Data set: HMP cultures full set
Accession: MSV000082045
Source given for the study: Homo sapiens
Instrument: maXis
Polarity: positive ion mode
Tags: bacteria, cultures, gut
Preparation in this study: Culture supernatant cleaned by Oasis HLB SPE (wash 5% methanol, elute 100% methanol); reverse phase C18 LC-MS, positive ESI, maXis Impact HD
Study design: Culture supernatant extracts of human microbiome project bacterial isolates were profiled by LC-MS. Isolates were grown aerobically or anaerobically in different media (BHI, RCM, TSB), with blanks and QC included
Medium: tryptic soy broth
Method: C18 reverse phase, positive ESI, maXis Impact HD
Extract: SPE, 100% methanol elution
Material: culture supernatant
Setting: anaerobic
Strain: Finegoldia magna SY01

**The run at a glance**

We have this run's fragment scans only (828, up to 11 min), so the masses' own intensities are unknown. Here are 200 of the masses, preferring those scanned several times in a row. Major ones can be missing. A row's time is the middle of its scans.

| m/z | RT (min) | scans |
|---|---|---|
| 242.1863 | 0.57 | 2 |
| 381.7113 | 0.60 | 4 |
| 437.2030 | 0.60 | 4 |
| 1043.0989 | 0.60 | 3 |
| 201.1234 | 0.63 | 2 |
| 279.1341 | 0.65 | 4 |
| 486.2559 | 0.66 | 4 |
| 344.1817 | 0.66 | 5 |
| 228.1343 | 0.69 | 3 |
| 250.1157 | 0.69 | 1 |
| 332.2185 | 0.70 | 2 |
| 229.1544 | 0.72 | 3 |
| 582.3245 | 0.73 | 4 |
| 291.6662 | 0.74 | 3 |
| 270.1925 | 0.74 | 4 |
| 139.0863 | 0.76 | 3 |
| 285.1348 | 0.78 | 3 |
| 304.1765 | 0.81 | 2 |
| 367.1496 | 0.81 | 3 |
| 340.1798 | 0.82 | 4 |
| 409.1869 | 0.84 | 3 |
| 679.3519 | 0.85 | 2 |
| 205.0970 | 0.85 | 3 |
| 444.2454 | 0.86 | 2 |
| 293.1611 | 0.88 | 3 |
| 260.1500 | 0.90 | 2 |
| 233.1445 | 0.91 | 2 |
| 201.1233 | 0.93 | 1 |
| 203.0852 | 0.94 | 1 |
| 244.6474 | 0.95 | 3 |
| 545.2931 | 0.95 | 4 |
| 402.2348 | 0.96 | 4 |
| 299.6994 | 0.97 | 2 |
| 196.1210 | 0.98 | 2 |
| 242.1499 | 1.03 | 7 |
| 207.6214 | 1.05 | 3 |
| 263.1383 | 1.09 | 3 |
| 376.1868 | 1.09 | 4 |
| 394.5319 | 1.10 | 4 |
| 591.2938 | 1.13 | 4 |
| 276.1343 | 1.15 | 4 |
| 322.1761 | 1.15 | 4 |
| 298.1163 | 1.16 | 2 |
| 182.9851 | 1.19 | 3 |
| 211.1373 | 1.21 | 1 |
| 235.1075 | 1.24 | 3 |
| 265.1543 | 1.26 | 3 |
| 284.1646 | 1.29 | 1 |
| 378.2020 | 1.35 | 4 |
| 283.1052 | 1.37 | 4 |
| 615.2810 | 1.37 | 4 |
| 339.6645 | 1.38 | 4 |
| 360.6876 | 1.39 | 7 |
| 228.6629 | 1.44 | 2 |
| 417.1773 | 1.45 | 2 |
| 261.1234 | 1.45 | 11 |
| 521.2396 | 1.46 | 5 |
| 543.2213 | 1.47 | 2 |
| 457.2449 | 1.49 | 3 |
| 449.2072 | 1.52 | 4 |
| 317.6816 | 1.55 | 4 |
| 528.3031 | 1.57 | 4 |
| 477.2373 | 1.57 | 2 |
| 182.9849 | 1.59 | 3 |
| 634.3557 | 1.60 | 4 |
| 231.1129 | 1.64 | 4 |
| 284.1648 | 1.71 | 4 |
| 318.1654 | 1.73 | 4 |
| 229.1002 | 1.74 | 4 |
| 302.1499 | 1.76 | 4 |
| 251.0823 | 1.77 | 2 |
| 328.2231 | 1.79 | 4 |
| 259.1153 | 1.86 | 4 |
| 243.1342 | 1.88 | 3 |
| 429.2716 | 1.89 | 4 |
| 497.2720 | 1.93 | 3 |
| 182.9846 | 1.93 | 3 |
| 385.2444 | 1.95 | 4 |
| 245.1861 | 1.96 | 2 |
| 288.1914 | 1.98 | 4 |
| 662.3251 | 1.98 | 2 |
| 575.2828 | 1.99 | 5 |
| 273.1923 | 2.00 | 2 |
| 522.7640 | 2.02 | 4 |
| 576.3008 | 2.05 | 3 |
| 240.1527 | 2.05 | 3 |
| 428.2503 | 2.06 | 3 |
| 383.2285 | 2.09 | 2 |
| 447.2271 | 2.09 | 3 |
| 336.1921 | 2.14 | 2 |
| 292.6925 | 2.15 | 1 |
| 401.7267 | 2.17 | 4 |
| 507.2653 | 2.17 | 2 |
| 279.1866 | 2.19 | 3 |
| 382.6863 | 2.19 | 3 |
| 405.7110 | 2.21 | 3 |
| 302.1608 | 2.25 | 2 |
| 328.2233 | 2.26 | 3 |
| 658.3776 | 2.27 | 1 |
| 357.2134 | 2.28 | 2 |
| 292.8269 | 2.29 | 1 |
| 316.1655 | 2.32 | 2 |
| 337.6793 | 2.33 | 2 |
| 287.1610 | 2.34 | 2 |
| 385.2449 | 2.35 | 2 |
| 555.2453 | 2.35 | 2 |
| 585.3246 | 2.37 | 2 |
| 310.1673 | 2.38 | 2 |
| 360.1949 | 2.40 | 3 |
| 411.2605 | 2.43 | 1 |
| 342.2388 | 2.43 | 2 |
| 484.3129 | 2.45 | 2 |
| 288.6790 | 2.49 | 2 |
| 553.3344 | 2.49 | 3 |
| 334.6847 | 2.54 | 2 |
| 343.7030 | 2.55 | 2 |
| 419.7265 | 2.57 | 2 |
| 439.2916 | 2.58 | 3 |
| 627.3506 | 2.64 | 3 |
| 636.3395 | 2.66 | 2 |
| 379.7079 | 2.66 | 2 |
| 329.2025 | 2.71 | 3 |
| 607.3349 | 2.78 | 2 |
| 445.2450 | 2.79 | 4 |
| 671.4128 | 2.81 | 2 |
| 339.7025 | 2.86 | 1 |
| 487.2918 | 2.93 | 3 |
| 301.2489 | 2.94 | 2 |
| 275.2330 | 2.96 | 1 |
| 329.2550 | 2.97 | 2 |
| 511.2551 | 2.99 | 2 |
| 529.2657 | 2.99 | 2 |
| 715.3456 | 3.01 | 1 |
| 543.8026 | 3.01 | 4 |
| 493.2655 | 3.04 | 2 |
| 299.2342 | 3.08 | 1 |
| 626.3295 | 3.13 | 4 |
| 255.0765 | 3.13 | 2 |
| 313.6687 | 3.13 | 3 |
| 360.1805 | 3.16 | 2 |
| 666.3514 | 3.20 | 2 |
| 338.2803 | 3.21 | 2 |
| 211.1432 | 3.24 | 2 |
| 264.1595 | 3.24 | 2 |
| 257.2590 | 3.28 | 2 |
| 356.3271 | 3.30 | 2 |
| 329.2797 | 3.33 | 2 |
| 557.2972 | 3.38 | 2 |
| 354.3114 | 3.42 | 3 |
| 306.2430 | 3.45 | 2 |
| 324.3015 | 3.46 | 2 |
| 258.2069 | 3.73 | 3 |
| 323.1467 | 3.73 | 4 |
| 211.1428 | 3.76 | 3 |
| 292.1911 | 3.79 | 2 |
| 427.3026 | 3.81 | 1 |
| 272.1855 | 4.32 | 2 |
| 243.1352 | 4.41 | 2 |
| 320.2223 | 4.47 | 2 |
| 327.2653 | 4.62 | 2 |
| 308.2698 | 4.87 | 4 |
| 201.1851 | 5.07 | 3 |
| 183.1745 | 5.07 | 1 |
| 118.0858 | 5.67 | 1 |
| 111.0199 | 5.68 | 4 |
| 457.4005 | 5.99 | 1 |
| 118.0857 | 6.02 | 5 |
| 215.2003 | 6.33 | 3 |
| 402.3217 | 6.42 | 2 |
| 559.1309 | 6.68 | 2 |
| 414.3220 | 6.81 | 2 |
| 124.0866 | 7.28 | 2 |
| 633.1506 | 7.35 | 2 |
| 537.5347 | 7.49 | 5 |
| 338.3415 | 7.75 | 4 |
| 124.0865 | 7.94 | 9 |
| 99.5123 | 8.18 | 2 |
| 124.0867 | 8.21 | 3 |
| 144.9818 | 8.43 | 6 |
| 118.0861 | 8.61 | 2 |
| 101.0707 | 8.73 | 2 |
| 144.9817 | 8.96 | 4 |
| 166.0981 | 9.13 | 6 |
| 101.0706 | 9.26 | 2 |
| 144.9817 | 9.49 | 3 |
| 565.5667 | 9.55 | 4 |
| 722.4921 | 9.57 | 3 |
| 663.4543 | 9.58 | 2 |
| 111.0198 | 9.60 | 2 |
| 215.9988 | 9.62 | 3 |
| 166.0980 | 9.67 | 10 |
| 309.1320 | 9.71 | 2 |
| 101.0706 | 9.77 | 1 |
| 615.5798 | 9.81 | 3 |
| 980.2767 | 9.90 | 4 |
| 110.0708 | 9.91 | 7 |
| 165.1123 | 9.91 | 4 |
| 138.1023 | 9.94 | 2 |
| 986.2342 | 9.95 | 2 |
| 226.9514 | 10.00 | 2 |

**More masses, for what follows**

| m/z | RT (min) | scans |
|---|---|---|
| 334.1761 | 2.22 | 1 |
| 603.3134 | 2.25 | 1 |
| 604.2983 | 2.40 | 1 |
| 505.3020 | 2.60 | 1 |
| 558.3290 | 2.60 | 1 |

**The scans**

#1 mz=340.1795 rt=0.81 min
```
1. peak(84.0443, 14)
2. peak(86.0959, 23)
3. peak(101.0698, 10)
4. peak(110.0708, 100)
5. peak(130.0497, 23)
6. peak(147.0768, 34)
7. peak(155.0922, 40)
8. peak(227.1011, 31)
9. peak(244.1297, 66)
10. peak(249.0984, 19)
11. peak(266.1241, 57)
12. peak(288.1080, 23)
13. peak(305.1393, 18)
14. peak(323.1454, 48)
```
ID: Tentatively Alogliptin, Cn1c(=O)cc(N2CCCC(N)C2)n(Cc2ccccc2C#N)c1=O (C18H21N5O2, [M+H]+). A better scan would help confirm this. Estimated probability 0.51.
Ranked candidates for C18H21N5O2 [M+H]+: Alogliptin, Cn1c(=O)cc(N2CCCC(N)C2)n(Cc2ccccc2C#N)c1=O 0.51; other 0.49
Peaks: 84.0443 C4H6NO+; 86.0959 C5H12N+; 101.0698 C4H9N2O+; 110.0708 C5H8N3+; 155.0922 C6H11N4O+; 244.1297 C13H16N4O+•; 249.0984 C14H11N5+•; 305.1393 C18H17N4O+

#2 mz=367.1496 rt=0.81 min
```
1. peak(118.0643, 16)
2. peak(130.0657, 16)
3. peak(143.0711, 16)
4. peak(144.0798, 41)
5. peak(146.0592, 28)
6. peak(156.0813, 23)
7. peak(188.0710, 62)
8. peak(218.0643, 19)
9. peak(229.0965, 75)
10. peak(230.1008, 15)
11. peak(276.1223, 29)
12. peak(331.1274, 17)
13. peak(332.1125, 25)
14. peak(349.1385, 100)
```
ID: [M+H]+ of C17H22N2O7; probably 1-beta-D-Glucopyranosyl-L-tryptophan, NC(Cc1cn(C2OC(CO)C(O)C(O)C2O)c2ccccc12)C(=O)O or a near isomer. Estimated probability 0.83.
Peaks: 118.0643 C8H8N+; 130.0657 C9H8N+; 143.0711 C7H11O3+; 144.0798 C10H10N+; 146.0592 C9H8NO+; 156.0813 C11H10N+; 188.0710 C11H10NO2+; 218.0643 C8H12NO6+; 229.0965 C13H13N2O2+; 276.1223 C15H18NO4+; 331.1274 C17H19N2O5+; 332.1125 C17H18NO6+; 349.1385 C17H21N2O6+

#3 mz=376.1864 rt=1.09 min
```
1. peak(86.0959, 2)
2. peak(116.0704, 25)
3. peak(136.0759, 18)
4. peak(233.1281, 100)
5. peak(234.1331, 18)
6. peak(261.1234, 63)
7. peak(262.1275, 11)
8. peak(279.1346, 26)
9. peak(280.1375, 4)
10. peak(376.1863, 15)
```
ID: [M+H]+ of C19H25N3O5; probably Pro-Tyr-Pro, O=C(NC(Cc1ccc(O)cc1)C(=O)N1CCCC1C(=O)O)C1CCCN1 or a near isomer. Estimated probability 0.74.
Peaks: 116.0704 C5H10NO2+; 136.0759 C8H10NO+; 233.1281 C13H17N2O2+; 261.1234 C14H17N2O3+; 279.1346 C14H19N2O4+; 376.1863 C19H26N3O5+ (precursor)

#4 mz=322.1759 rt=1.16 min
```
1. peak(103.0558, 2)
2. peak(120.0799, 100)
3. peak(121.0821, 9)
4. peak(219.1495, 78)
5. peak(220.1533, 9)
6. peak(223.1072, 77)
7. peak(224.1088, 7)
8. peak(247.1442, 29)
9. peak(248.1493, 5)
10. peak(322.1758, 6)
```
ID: [M+H]+ of C16H23N3O4; probably Val-Phe-Gly, CC(C)C(N)C(=O)NC(Cc1ccccc1)C(=O)NCC(=O)O or a near isomer. Estimated probability 0.79.
Peaks: 120.0799 C8H10N+; 219.1495 C13H19N2O+; 223.1072 C11H15N2O3+; 247.1442 C14H19N2O2+; 322.1758 C16H24N3O4+ (precursor)

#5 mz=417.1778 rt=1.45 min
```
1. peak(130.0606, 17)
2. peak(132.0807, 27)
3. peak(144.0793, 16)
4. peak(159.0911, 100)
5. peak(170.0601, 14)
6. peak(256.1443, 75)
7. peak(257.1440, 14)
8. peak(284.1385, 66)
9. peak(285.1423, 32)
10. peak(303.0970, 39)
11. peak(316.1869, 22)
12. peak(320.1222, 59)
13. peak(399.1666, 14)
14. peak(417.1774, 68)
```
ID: [M+H]+ of C20H24N4O6; probably O=C(O)CC(NC(=O)C(Cc1c[nH]c2ccccc12)NC(=O)C1CCCN1)C(=O)O or a near isomer. Estimated probability 0.75.
Peaks: 130.0606 C4H8N3O2+; 132.0807 C9H10N+; 144.0793 C10H10N+; 159.0911 C10H11N2+; 170.0601 C11H8NO+; 256.1443 C15H18N3O+; 284.1385 C16H18N3O2+; 303.0970 C15H15N2O5+; 316.1869 C17H24N4O2+•; 320.1222 C15H18N3O5+; 399.1666 C20H23N4O5+; 417.1774 C20H25N4O6+ (precursor)

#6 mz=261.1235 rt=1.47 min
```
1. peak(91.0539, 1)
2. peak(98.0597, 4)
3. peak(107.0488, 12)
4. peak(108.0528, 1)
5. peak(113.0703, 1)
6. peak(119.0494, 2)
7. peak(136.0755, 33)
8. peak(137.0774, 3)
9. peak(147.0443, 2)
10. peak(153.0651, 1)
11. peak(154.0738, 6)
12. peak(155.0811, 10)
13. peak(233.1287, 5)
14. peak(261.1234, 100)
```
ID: C14H16N2O3, [M+H]+: cyclo(tyrosyl-prolyl) or an isomer (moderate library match). C1CC2C(O)=NC(Cc3ccc(O)cc3)C(=O)N2C1.
Peaks: 91.0539 C7H7+; 98.0597 C5H8NO+; 107.0488 C7H7O+; 113.0703 C5H9N2O+; 119.0494 C8H7O+; 136.0755 C8H10NO+; 147.0443 C9H7O2+; 153.0651 C7H9N2O2+; 154.0738 C7H10N2O2+•; 155.0811 C7H11N2O2+; 233.1287 C13H17N2O2+; 261.1234 C14H17N2O3+ (precursor)

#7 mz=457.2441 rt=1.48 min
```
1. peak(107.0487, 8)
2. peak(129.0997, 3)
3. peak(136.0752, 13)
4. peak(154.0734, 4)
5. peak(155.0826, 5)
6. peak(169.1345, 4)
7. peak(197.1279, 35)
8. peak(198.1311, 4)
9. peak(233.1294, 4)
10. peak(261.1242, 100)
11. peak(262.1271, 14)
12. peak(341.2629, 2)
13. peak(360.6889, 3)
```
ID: [M+H]+ of C24H32N4O5; a weak lead is Mabetailiamide, CC(C)C1NC(=O)C2CCCN2C(=O)C(Cc2ccc(O)cc2)NC(=O)C2CCCN2C1=O or something close to it. Estimated probability 0.59.
Peaks: 107.0487 C7H7O+; 136.0752 C8H10NO+; 197.1279 C10H17N2O2+; 261.1242 C14H17N2O3+

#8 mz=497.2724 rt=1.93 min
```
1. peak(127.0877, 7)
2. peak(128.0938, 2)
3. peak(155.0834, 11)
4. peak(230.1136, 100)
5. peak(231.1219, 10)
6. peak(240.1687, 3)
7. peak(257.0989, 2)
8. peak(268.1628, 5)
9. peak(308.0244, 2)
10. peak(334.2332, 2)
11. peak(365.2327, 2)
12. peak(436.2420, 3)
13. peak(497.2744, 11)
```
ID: [M+H]+ of C22H36N6O7; a weak lead is CCC(C)C(NC(=O)C1CCCN1C(=O)CN)C(=O)N1CCCC1C(=O)NC(CC(N)=O)C(=O)O or something close to it. Estimated probability 0.52.
Peaks: 230.1136 C9H16N3O4+; 497.2744 C22H37N6O7+ (precursor)

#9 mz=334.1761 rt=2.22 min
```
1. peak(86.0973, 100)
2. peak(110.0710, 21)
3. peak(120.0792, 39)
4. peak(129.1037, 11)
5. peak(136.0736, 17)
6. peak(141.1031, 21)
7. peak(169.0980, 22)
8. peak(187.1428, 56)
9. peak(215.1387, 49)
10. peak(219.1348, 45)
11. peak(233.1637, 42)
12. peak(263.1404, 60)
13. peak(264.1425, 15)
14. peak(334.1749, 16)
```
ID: [M+H]+ of C17H23N3O4; a weak lead is Ala-Pro-Phe, CC(N)C(=O)N1CCCC1C(=O)NC(Cc1ccccc1)C(=O)O or something close to it. Estimated probability 0.69.
Peaks: 86.0973 C5H12N+; 110.0710 C5H8N3+; 120.0792 C8H10N+; 187.1428 C9H19N2O2+; 215.1387 C10H19N2O3+; 219.1348 C9H19N2O4+; 233.1637 C14H21N2O+; 263.1404 C17H17N3+•; 334.1749 C17H24N3O4+ (precursor)

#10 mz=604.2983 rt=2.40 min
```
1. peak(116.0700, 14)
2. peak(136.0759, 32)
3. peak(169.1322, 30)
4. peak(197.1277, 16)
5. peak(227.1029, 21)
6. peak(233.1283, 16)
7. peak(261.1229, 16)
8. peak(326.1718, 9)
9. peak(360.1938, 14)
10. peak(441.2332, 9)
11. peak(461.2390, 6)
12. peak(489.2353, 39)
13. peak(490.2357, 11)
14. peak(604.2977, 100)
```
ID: [M+H]+ of C29H41N5O9; probably beta-casochemotide-1, CC(C)C(NC(=O)C1CCCN1C(=O)C(N)Cc1ccc(O)cc1)C(=O)NC(CCC(=O)O)C(=O)N1CCCC1C(=O)O or a near isomer. Estimated probability 0.76.
Peaks: 116.0700 C5H10NO2+; 136.0759 C8H10NO+; 169.1322 C9H17N2O+; 197.1277 C10H17N2O2+; 227.1029 C10H15N2O4+; 233.1283 C13H17N2O2+; 261.1229 C14H17N2O3+; 441.2332 C20H33N4O7+; 604.2977 C29H42N5O9+ (precursor)

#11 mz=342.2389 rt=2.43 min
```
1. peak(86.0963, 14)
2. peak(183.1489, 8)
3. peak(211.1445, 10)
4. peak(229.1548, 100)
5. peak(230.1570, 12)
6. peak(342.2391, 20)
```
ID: C17H31N3O4, seen as [M+H]+. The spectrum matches diprotin A, CCC(C)C(N)C(=O)N1CCCC1C(=O)NC(C(=O)O)C(C)CC (MSI level 2). Isomers are not excluded.
Peaks: 86.0963 C5H12N+; 183.1489 C10H19N2O+; 211.1445 C11H19N2O2+; 229.1548 C11H21N2O3+; 342.2391 C17H32N3O4+ (precursor)

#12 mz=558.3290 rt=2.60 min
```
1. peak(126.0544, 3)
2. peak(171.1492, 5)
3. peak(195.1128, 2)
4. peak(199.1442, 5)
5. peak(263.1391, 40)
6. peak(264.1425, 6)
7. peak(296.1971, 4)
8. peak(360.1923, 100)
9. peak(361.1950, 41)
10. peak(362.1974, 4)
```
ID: [M+H]+ of C29H43N5O6; probably CC(C)C(N)C(=O)NC(C(=O)N1CCCC1C(=O)N1CCCC1C(=O)NC(Cc1ccccc1)C(=O)O)C(C)C or a near isomer. Estimated probability 0.78.
Peaks: 171.1492 C9H19N2O+; 199.1442 C10H19N2O2+; 263.1391 C14H19N2O3+; 360.1923 C19H26N3O4+

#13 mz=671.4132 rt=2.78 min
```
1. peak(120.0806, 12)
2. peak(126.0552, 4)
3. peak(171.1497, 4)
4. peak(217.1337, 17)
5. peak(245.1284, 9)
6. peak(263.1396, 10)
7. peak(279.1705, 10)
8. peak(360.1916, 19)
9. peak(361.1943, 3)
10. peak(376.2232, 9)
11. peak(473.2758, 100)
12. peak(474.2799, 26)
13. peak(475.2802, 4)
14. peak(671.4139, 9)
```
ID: [M+H]+ of C35H54N6O7; a weak lead is CC(C)CC(NC(=O)C(Cc1ccccc1)NC(=O)C1CCCN1C(=O)C1CCCN1C(=O)C(NC(=O)C(N)C(C)C)C(C)C)C(=O)O or something close to it. Estimated probability 0.58.
Peaks: 120.0806 C8H10N+; 126.0552 C6H8NO2+; 217.1337 C13H17N2O+; 245.1284 C14H17N2O2+; 263.1396 C14H19N2O3+; 279.1705 C15H23N2O3+; 360.1916 C19H26N3O4+; 473.2758 C25H37N4O5+; 671.4139 C35H55N6O7+ (precursor)

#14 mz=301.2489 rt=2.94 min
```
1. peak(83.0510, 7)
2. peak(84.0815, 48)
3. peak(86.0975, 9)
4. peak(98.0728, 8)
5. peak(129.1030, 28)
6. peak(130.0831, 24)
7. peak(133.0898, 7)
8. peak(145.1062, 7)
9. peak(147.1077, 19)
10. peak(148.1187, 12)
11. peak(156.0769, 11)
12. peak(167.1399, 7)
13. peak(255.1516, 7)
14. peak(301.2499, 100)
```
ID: [M+H]+ of C16H32N2O3; probably Lys-C10:0, CCCCCCCCCC(=O)NC(CCCCN)C(=O)O or a near isomer.

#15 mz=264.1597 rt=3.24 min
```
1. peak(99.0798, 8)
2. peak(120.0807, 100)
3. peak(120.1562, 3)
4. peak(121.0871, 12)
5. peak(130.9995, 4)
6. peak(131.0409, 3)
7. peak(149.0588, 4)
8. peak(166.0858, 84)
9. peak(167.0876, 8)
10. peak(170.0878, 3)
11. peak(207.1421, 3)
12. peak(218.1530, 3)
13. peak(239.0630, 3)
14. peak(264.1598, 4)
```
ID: Putatively Phe-C6:0 (C15H21NO3, [M+H]+): CCCCCC(=O)NC(Cc1ccccc1)C(=O)O.
Peaks: 99.0798 C6H11O+ (*C(=O)CCCCC); 120.0807 C8H10N+ phenylalanine immonium; 121.0871 C8H11N+•; 149.0588 C9H9O2+ (*C(Cc1ccccc1)C(=O)O); 166.0858 C9H12NO2+ (*NC(Cc1ccccc1)C(=O)O); 218.1530 C14H20NO+; 264.1598 C15H22NO3+ (precursor)

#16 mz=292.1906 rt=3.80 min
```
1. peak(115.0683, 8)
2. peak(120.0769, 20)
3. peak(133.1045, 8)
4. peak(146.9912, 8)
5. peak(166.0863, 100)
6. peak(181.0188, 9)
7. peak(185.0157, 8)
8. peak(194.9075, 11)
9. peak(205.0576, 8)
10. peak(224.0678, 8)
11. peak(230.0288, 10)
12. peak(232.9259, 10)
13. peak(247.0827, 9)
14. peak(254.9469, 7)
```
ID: [M+H]+ of C17H25NO3; probably Phe-C8:0, CCCCCCCC(=O)NC(Cc1ccccc1)C(=O)O or a near isomer. Estimated probability 0.76.
Ranked candidates for C17H25NO3 [M+H]+: Phe-C8:0, CCCCCCCC(=O)NC(Cc1ccccc1)C(=O)O 0.36; other 0.64
Peaks: 166.0863 C9H12NO2+

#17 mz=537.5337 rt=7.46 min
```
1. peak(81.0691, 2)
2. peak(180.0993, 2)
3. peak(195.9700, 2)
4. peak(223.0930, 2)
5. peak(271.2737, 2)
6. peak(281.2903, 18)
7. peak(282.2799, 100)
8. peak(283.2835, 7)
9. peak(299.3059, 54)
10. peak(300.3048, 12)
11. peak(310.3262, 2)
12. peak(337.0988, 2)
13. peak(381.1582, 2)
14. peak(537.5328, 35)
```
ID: [M+H]+ of C34H68N2O2; a weak lead is N-[2-(hexadecanoylamino)ethyl]hexadecanamide, CCCCCCCCCCCCCCCC(=O)NCCNC(=O)CCCCCCCCCCCCCCC or something close to it. Estimated probability 0.65. Likely class: Fatty Acyls.
Peaks: 282.2799 C18H36NO+; 299.3059 C18H39N2O+; 537.5328 C34H69N2O2+ (precursor)

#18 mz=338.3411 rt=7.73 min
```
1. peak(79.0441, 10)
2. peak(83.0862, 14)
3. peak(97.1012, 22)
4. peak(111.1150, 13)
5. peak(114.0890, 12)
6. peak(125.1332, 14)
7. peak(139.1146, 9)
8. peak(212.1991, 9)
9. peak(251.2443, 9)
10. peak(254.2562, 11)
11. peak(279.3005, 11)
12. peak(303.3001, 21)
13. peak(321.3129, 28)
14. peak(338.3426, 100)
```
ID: Probably FA 22:1 amide, C22H43NO, as [M+H]+.

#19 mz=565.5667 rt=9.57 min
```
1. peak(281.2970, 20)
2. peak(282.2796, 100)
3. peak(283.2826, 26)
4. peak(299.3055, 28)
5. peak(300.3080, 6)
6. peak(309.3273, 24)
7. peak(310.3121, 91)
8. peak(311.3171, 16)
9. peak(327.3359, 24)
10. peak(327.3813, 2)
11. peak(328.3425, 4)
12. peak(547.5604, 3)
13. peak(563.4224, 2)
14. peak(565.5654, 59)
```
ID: [M+H]+ of C36H72N2O2; probably N-[2-(hexadecanoylamino)ethyl]octadecanamide, CCCCCCCCCCCCCCCCCC(=O)NCCNC(=O)CCCCCCCCCCCCCCC or a near isomer. A better scan would help confirm this. Estimated probability 0.74.
Peaks: 282.2796 C18H36NO+; 299.3055 C18H39N2O+; 309.3273 C20H41N2+; 327.3359 C20H43N2O+; 565.5654 C36H73N2O2+ (precursor)

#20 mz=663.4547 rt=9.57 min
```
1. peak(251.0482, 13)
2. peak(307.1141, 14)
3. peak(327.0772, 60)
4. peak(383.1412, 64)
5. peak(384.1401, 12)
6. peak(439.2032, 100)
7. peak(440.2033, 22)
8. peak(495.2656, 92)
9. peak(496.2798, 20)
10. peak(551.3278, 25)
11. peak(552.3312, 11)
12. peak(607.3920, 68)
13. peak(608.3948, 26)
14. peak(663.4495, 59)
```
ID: Formula C42H63O4P, ion [M+H]+. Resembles Tris(2,4-di-tert-butylphenyl)phosphate (CC(C)(C)c1ccc(OP(=O)(Oc2ccc(C(C)(C)C)cc2C(C)(C)C)Oc2ccc(C(C)(C)C)cc2C(C)(C)C)c(C(C)(C)C)c1) but not peak for peak; possibly an isomer.
Peaks: 383.1412 C22H24O4P+; 439.2032 C26H32O4P+; 495.2656 C30H40O4P+; 551.3278 C34H48O4P+; 607.3920 C38H56O4P+; 663.4495 C42H64O4P+ (precursor)

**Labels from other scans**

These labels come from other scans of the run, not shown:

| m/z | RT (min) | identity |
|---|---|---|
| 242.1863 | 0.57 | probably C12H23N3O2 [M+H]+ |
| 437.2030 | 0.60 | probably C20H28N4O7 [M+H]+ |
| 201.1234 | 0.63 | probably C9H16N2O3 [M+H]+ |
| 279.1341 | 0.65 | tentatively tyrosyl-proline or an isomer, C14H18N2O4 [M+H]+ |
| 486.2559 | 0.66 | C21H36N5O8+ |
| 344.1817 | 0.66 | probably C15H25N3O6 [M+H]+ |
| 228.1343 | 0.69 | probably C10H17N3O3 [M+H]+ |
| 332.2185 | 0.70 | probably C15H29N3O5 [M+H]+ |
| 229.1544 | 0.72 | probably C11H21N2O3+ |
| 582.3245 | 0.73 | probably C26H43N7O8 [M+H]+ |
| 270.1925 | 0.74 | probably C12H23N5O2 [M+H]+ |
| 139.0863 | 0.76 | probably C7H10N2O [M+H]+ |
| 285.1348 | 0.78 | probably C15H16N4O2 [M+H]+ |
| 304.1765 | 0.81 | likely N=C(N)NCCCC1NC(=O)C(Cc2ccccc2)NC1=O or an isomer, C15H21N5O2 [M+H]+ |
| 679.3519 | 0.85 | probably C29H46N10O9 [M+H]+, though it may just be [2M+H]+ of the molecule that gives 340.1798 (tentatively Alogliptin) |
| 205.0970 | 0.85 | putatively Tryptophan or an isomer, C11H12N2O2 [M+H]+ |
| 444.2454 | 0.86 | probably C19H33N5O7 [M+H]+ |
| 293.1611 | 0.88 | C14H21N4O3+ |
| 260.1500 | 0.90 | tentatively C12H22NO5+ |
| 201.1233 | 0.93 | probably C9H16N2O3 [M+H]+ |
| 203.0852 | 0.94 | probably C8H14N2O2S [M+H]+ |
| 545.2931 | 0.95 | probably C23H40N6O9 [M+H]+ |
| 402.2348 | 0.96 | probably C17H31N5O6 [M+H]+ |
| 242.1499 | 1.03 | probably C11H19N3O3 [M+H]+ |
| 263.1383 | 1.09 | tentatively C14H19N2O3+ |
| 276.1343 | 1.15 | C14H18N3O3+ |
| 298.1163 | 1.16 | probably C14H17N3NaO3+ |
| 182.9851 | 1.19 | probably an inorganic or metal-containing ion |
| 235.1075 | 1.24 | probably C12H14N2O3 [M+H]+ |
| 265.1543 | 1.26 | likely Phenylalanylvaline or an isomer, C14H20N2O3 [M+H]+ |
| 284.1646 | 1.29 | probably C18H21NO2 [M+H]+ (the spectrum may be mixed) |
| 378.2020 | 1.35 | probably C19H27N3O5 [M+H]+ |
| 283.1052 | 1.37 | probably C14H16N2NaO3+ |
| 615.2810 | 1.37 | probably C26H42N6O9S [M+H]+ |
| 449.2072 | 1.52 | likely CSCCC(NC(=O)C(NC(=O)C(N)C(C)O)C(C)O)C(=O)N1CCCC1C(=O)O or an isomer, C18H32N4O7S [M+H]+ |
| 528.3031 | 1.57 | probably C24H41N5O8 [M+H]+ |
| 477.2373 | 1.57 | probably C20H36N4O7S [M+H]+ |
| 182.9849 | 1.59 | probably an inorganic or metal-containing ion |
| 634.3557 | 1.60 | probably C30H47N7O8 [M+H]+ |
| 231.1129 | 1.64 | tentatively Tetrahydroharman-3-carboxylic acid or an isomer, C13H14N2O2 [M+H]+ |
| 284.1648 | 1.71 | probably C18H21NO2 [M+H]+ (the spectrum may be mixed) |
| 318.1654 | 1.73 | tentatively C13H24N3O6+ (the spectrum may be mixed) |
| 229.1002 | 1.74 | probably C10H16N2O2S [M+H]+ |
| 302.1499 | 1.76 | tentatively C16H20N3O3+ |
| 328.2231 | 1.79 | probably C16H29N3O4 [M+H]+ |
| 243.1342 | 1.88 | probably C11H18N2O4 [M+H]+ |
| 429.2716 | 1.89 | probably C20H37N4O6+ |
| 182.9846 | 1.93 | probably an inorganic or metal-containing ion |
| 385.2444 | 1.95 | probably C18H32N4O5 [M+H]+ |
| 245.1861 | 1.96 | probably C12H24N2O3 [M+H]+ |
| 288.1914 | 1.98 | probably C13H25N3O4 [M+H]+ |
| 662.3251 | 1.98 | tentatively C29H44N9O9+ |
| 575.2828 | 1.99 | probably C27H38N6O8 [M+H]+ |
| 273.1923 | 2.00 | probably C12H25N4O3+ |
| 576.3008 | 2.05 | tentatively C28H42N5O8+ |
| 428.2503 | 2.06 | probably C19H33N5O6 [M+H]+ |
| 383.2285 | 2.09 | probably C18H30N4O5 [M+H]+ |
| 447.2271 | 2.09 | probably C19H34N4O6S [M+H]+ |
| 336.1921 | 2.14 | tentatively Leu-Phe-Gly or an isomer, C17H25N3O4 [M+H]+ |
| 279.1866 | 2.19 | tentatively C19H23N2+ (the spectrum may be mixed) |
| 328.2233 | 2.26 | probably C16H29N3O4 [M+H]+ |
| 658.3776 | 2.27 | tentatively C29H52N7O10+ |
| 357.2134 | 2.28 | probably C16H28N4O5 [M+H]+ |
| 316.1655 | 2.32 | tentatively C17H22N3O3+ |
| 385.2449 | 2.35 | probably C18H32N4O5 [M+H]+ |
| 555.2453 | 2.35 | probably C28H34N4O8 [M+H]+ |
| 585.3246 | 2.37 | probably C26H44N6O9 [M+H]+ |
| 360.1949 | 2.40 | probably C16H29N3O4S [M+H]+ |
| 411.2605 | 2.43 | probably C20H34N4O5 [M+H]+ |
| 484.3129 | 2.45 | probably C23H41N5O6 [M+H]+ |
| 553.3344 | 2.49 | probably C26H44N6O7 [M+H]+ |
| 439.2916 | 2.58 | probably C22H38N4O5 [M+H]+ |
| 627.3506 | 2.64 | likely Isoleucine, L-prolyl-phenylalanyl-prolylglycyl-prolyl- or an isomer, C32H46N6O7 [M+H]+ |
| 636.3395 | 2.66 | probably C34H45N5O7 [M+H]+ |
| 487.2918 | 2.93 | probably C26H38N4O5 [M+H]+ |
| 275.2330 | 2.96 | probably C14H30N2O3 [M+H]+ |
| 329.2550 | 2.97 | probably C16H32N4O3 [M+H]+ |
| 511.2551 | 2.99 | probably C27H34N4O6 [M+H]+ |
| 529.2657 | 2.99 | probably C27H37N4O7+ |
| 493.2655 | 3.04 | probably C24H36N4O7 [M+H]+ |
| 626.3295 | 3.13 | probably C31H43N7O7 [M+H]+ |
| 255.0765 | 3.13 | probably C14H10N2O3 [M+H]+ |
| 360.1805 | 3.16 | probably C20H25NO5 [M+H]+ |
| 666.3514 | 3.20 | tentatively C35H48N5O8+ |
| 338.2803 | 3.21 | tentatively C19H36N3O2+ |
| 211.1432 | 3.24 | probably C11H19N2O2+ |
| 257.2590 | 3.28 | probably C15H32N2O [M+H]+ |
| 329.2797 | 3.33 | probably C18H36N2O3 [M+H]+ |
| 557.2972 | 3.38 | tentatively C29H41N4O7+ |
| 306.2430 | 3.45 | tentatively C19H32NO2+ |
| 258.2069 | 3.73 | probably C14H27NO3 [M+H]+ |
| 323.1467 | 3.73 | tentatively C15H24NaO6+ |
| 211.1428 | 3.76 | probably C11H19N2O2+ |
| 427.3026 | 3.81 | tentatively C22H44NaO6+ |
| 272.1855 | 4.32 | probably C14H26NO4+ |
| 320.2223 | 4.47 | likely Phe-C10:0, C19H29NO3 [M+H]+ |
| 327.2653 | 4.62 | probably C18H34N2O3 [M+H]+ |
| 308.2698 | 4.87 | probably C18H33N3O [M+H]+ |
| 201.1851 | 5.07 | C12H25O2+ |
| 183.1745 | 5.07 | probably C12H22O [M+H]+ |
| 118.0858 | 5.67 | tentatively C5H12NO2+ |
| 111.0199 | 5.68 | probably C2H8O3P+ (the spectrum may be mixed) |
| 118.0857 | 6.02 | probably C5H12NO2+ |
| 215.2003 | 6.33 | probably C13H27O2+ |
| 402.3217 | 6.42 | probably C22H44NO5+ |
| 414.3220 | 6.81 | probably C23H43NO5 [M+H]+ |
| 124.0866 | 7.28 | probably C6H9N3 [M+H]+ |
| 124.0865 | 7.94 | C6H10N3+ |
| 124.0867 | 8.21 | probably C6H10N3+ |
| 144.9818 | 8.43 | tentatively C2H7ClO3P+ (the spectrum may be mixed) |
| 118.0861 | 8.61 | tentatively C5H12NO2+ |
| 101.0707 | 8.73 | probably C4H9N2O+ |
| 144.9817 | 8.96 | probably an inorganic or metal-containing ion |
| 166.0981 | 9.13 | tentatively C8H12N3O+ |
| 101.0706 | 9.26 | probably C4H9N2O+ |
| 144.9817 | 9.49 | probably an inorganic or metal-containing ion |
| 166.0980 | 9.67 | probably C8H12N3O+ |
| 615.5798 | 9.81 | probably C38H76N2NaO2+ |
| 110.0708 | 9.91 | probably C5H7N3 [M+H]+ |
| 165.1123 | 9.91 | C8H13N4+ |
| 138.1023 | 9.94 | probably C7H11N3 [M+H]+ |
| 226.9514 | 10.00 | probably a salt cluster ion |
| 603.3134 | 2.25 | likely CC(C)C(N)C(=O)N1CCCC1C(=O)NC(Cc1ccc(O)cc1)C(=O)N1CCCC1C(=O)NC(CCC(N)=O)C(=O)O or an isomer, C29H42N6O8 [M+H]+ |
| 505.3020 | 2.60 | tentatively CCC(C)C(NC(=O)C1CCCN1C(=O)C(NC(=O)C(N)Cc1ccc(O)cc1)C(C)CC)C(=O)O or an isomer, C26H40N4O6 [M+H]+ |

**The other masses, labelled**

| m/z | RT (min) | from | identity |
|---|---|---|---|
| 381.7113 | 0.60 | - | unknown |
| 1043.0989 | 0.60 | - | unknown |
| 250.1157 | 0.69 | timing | probably [M+Na]+ of the molecule that gives 228.1343 (C10H17N3O3) |
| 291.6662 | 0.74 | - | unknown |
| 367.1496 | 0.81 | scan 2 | likely 1-beta-D-Glucopyranosyl-L-tryptophan or an isomer, C17H22N2O7 [M+H]+ |
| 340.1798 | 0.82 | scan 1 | tentatively Alogliptin, C18H21N5O2 [M+H]+ |
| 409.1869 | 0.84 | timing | probably [2M+H]+ of the molecule that gives 205.0970 (putatively Tryptophan or an isomer) |
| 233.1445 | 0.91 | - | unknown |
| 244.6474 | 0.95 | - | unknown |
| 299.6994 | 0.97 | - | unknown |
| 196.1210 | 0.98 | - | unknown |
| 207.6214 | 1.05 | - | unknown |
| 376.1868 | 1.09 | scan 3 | likely Pro-Tyr-Pro or an isomer, C19H25N3O5 [M+H]+ |
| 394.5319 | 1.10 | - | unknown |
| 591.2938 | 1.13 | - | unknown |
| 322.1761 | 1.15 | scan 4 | likely Val-Phe-Gly or an isomer, C16H23N3O4 [M+H]+ |
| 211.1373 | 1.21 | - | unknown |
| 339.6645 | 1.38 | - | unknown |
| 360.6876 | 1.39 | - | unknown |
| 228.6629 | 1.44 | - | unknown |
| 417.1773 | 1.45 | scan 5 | likely O=C(O)CC(NC(=O)C(Cc1c[nH]c2ccccc12)NC(=O)C1CCCN1)C(=O)O or an isomer, C20H24N4O6 [M+H]+ |
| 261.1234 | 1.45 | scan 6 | tentatively cyclo(tyrosyl-prolyl) or an isomer, C14H16N2O3 [M+H]+ |
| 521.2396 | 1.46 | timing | probably [2M+H]+ of the molecule that gives 261.1234 (tentatively cyclo(tyrosyl-prolyl) or an isomer) |
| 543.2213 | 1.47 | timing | probably [2M+Na]+ of the molecule that gives 261.1234 (tentatively cyclo(tyrosyl-prolyl) or an isomer) |
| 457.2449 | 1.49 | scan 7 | tentatively Mabetailiamide or an isomer, C24H32N4O5 [M+H]+ |
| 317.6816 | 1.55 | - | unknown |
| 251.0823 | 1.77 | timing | probably [M+Na]+ of the molecule that gives 229.1002 (C10H16N2O2S) |
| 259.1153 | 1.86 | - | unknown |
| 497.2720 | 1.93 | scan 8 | tentatively CCC(C)C(NC(=O)C1CCCN1C(=O)CN)C(=O)N1CCCC1C(=O)NC(CC(N)=O)C(=O)O or an isomer, C22H36N6O7 [M+H]+ |
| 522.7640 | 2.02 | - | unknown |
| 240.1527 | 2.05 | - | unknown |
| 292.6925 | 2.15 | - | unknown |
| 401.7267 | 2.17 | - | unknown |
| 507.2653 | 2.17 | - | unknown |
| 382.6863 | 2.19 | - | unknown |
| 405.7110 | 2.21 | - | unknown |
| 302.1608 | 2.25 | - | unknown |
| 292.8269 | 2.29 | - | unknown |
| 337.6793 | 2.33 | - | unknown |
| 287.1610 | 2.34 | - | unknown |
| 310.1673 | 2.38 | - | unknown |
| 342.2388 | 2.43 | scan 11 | putatively diprotin A or an isomer, C17H31N3O4 [M+H]+ |
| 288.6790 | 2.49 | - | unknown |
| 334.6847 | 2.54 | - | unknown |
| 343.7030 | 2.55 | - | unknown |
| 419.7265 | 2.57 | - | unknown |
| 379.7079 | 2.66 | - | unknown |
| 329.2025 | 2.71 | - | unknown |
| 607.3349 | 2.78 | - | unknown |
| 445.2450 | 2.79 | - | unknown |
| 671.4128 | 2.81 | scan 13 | tentatively CC(C)CC(NC(=O)C(Cc1ccccc1)NC(=O)C1CCCN1C(=O)C1CCCN1C(=O)C(NC(=O)C(N)C(C)C)C(C)C)C(=O)O or an isomer, C35H54N6O7 [M+H]+ |
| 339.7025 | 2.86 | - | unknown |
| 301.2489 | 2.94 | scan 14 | likely Lys-C10:0 or an isomer, C16H32N2O3 [M+H]+ |
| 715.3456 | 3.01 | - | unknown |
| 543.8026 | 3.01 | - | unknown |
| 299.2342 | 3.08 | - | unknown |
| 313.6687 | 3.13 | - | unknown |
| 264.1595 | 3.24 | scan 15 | putatively Phe-C6:0, C15H21NO3 [M+H]+ |
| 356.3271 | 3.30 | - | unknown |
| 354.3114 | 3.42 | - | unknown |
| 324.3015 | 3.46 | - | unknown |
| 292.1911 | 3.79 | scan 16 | likely Phe-C8:0 or an isomer, C17H25NO3 [M+H]+ |
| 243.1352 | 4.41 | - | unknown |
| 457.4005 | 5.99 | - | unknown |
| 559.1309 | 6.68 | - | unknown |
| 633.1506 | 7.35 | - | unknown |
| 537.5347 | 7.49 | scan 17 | tentatively N-[2-(hexadecanoylamino)ethyl]hexadecanamide or an isomer, C34H68N2O2 [M+H]+, usually a lab contaminant |
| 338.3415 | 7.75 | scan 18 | likely FA 22:1 amide, C22H43NO [M+H]+, usually a lab contaminant |
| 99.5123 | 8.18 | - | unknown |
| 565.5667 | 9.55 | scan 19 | likely N-[2-(hexadecanoylamino)ethyl]octadecanamide or an isomer, C36H72N2O2 [M+H]+, usually a lab contaminant |
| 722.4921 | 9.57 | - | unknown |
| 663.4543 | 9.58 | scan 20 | tentatively Tris(2,4-di-tert-butylphenyl)phosphate or an isomer, C42H63O4P [M+H]+, usually a lab contaminant |
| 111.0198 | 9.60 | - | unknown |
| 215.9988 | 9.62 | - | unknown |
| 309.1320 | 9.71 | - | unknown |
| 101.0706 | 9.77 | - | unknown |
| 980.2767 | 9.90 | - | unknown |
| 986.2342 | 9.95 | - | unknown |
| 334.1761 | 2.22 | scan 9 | tentatively Ala-Pro-Phe or an isomer, C17H23N3O4 [M+H]+ |
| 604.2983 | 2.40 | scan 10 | likely beta-casochemotide-1 or an isomer, C29H41N5O9 [M+H]+ |
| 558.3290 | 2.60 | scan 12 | likely CC(C)C(N)C(=O)NC(C(=O)N1CCCC1C(=O)N1CCCC1C(=O)NC(Cc1ccccc1)C(=O)O)C(C)C or an isomer, C29H43N5O6 [M+H]+ |

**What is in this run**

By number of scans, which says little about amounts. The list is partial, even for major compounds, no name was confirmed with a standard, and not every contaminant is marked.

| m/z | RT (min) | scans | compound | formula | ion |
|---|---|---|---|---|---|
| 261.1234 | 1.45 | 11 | tentatively cyclo(tyrosyl-prolyl) or an isomer | C14H16N2O3 | [M+H]+ |
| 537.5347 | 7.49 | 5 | tentatively N-[2-(hexadecanoylamino)ethyl]hexadecanamide or an isomer, usually a lab contaminant | C34H68N2O2 | [M+H]+ |
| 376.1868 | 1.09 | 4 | likely Pro-Tyr-Pro or an isomer | C19H25N3O5 | [M+H]+ |
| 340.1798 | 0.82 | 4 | tentatively Alogliptin | C18H21N5O2 | [M+H]+ |
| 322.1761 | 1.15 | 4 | likely Val-Phe-Gly or an isomer | C16H23N3O4 | [M+H]+ |
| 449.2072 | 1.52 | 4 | likely CSCCC(NC(=O)C(NC(=O)C(N)C(C)O)C(C)O)C(=O)N1CCCC1C(=O)O or an isomer | C18H32N4O7S | [M+H]+ |
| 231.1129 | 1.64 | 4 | tentatively Tetrahydroharman-3-carboxylic acid or an isomer | C13H14N2O2 | [M+H]+ |
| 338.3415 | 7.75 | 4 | likely FA 22:1 amide, usually a lab contaminant | C22H43NO | [M+H]+ |
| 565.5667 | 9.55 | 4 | likely N-[2-(hexadecanoylamino)ethyl]octadecanamide or an isomer, usually a lab contaminant | C36H72N2O2 | [M+H]+ |
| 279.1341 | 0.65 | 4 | tentatively tyrosyl-proline or an isomer | C14H18N2O4 | [M+H]+ |
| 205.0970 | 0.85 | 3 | putatively Tryptophan or an isomer | C11H12N2O2 | [M+H]+ |
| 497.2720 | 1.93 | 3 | tentatively CCC(C)C(NC(=O)C1CCCN1C(=O)CN)C(=O)N1CCCC1C(=O)NC(CC(N)=O)C(=O)O or an isomer | C22H36N6O7 | [M+H]+ |
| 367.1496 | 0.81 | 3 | likely 1-beta-D-Glucopyranosyl-L-tryptophan or an isomer | C17H22N2O7 | [M+H]+ |
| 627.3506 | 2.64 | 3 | likely Isoleucine, L-prolyl-phenylalanyl-prolylglycyl-prolyl- or an isomer | C32H46N6O7 | [M+H]+ |
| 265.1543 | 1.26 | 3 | likely Phenylalanylvaline or an isomer | C14H20N2O3 | [M+H]+ |
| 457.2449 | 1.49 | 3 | tentatively Mabetailiamide or an isomer | C24H32N4O5 | [M+H]+ |
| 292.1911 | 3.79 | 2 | likely Phe-C8:0 or an isomer | C17H25NO3 | [M+H]+ |
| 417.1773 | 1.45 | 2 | likely O=C(O)CC(NC(=O)C(Cc1c[nH]c2ccccc12)NC(=O)C1CCCN1)C(=O)O or an isomer | C20H24N4O6 | [M+H]+ |
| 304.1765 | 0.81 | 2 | likely N=C(N)NCCCC1NC(=O)C(Cc2ccccc2)NC1=O or an isomer | C15H21N5O2 | [M+H]+ |
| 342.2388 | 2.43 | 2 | putatively diprotin A or an isomer | C17H31N3O4 | [M+H]+ |
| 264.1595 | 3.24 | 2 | putatively Phe-C6:0 | C15H21NO3 | [M+H]+ |
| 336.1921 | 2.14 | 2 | tentatively Leu-Phe-Gly or an isomer | C17H25N3O4 | [M+H]+ |
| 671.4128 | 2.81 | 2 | tentatively CC(C)CC(NC(=O)C(Cc1ccccc1)NC(=O)C1CCCN1C(=O)C1CCCN1C(=O)C(NC(=O)C(N)C(C)C)C(C)C)C(=O)O or an isomer | C35H54N6O7 | [M+H]+ |
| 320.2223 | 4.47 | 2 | likely Phe-C10:0 | C19H29NO3 | [M+H]+ |
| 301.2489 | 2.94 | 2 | likely Lys-C10:0 or an isomer | C16H32N2O3 | [M+H]+ |
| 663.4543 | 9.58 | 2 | tentatively Tris(2,4-di-tert-butylphenyl)phosphate or an isomer, usually a lab contaminant | C42H63O4P | [M+H]+ |
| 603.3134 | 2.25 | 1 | likely CC(C)C(N)C(=O)N1CCCC1C(=O)NC(Cc1ccc(O)cc1)C(=O)N1CCCC1C(=O)NC(CCC(N)=O)C(=O)O or an isomer | C29H42N6O8 | [M+H]+ |
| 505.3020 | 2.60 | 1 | tentatively CCC(C)C(NC(=O)C1CCCN1C(=O)C(NC(=O)C(N)Cc1ccc(O)cc1)C(C)CC)C(=O)O or an isomer | C26H40N4O6 | [M+H]+ |
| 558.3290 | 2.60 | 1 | likely CC(C)C(N)C(=O)NC(C(=O)N1CCCC1C(=O)N1CCCC1C(=O)NC(Cc1ccccc1)C(=O)O)C(C)C or an isomer | C29H43N5O6 | [M+H]+ |
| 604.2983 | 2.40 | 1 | likely beta-casochemotide-1 or an isomer | C29H41N5O9 | [M+H]+ |
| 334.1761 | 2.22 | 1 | tentatively Ala-Pro-Phe or an isomer | C17H23N3O4 | [M+H]+ |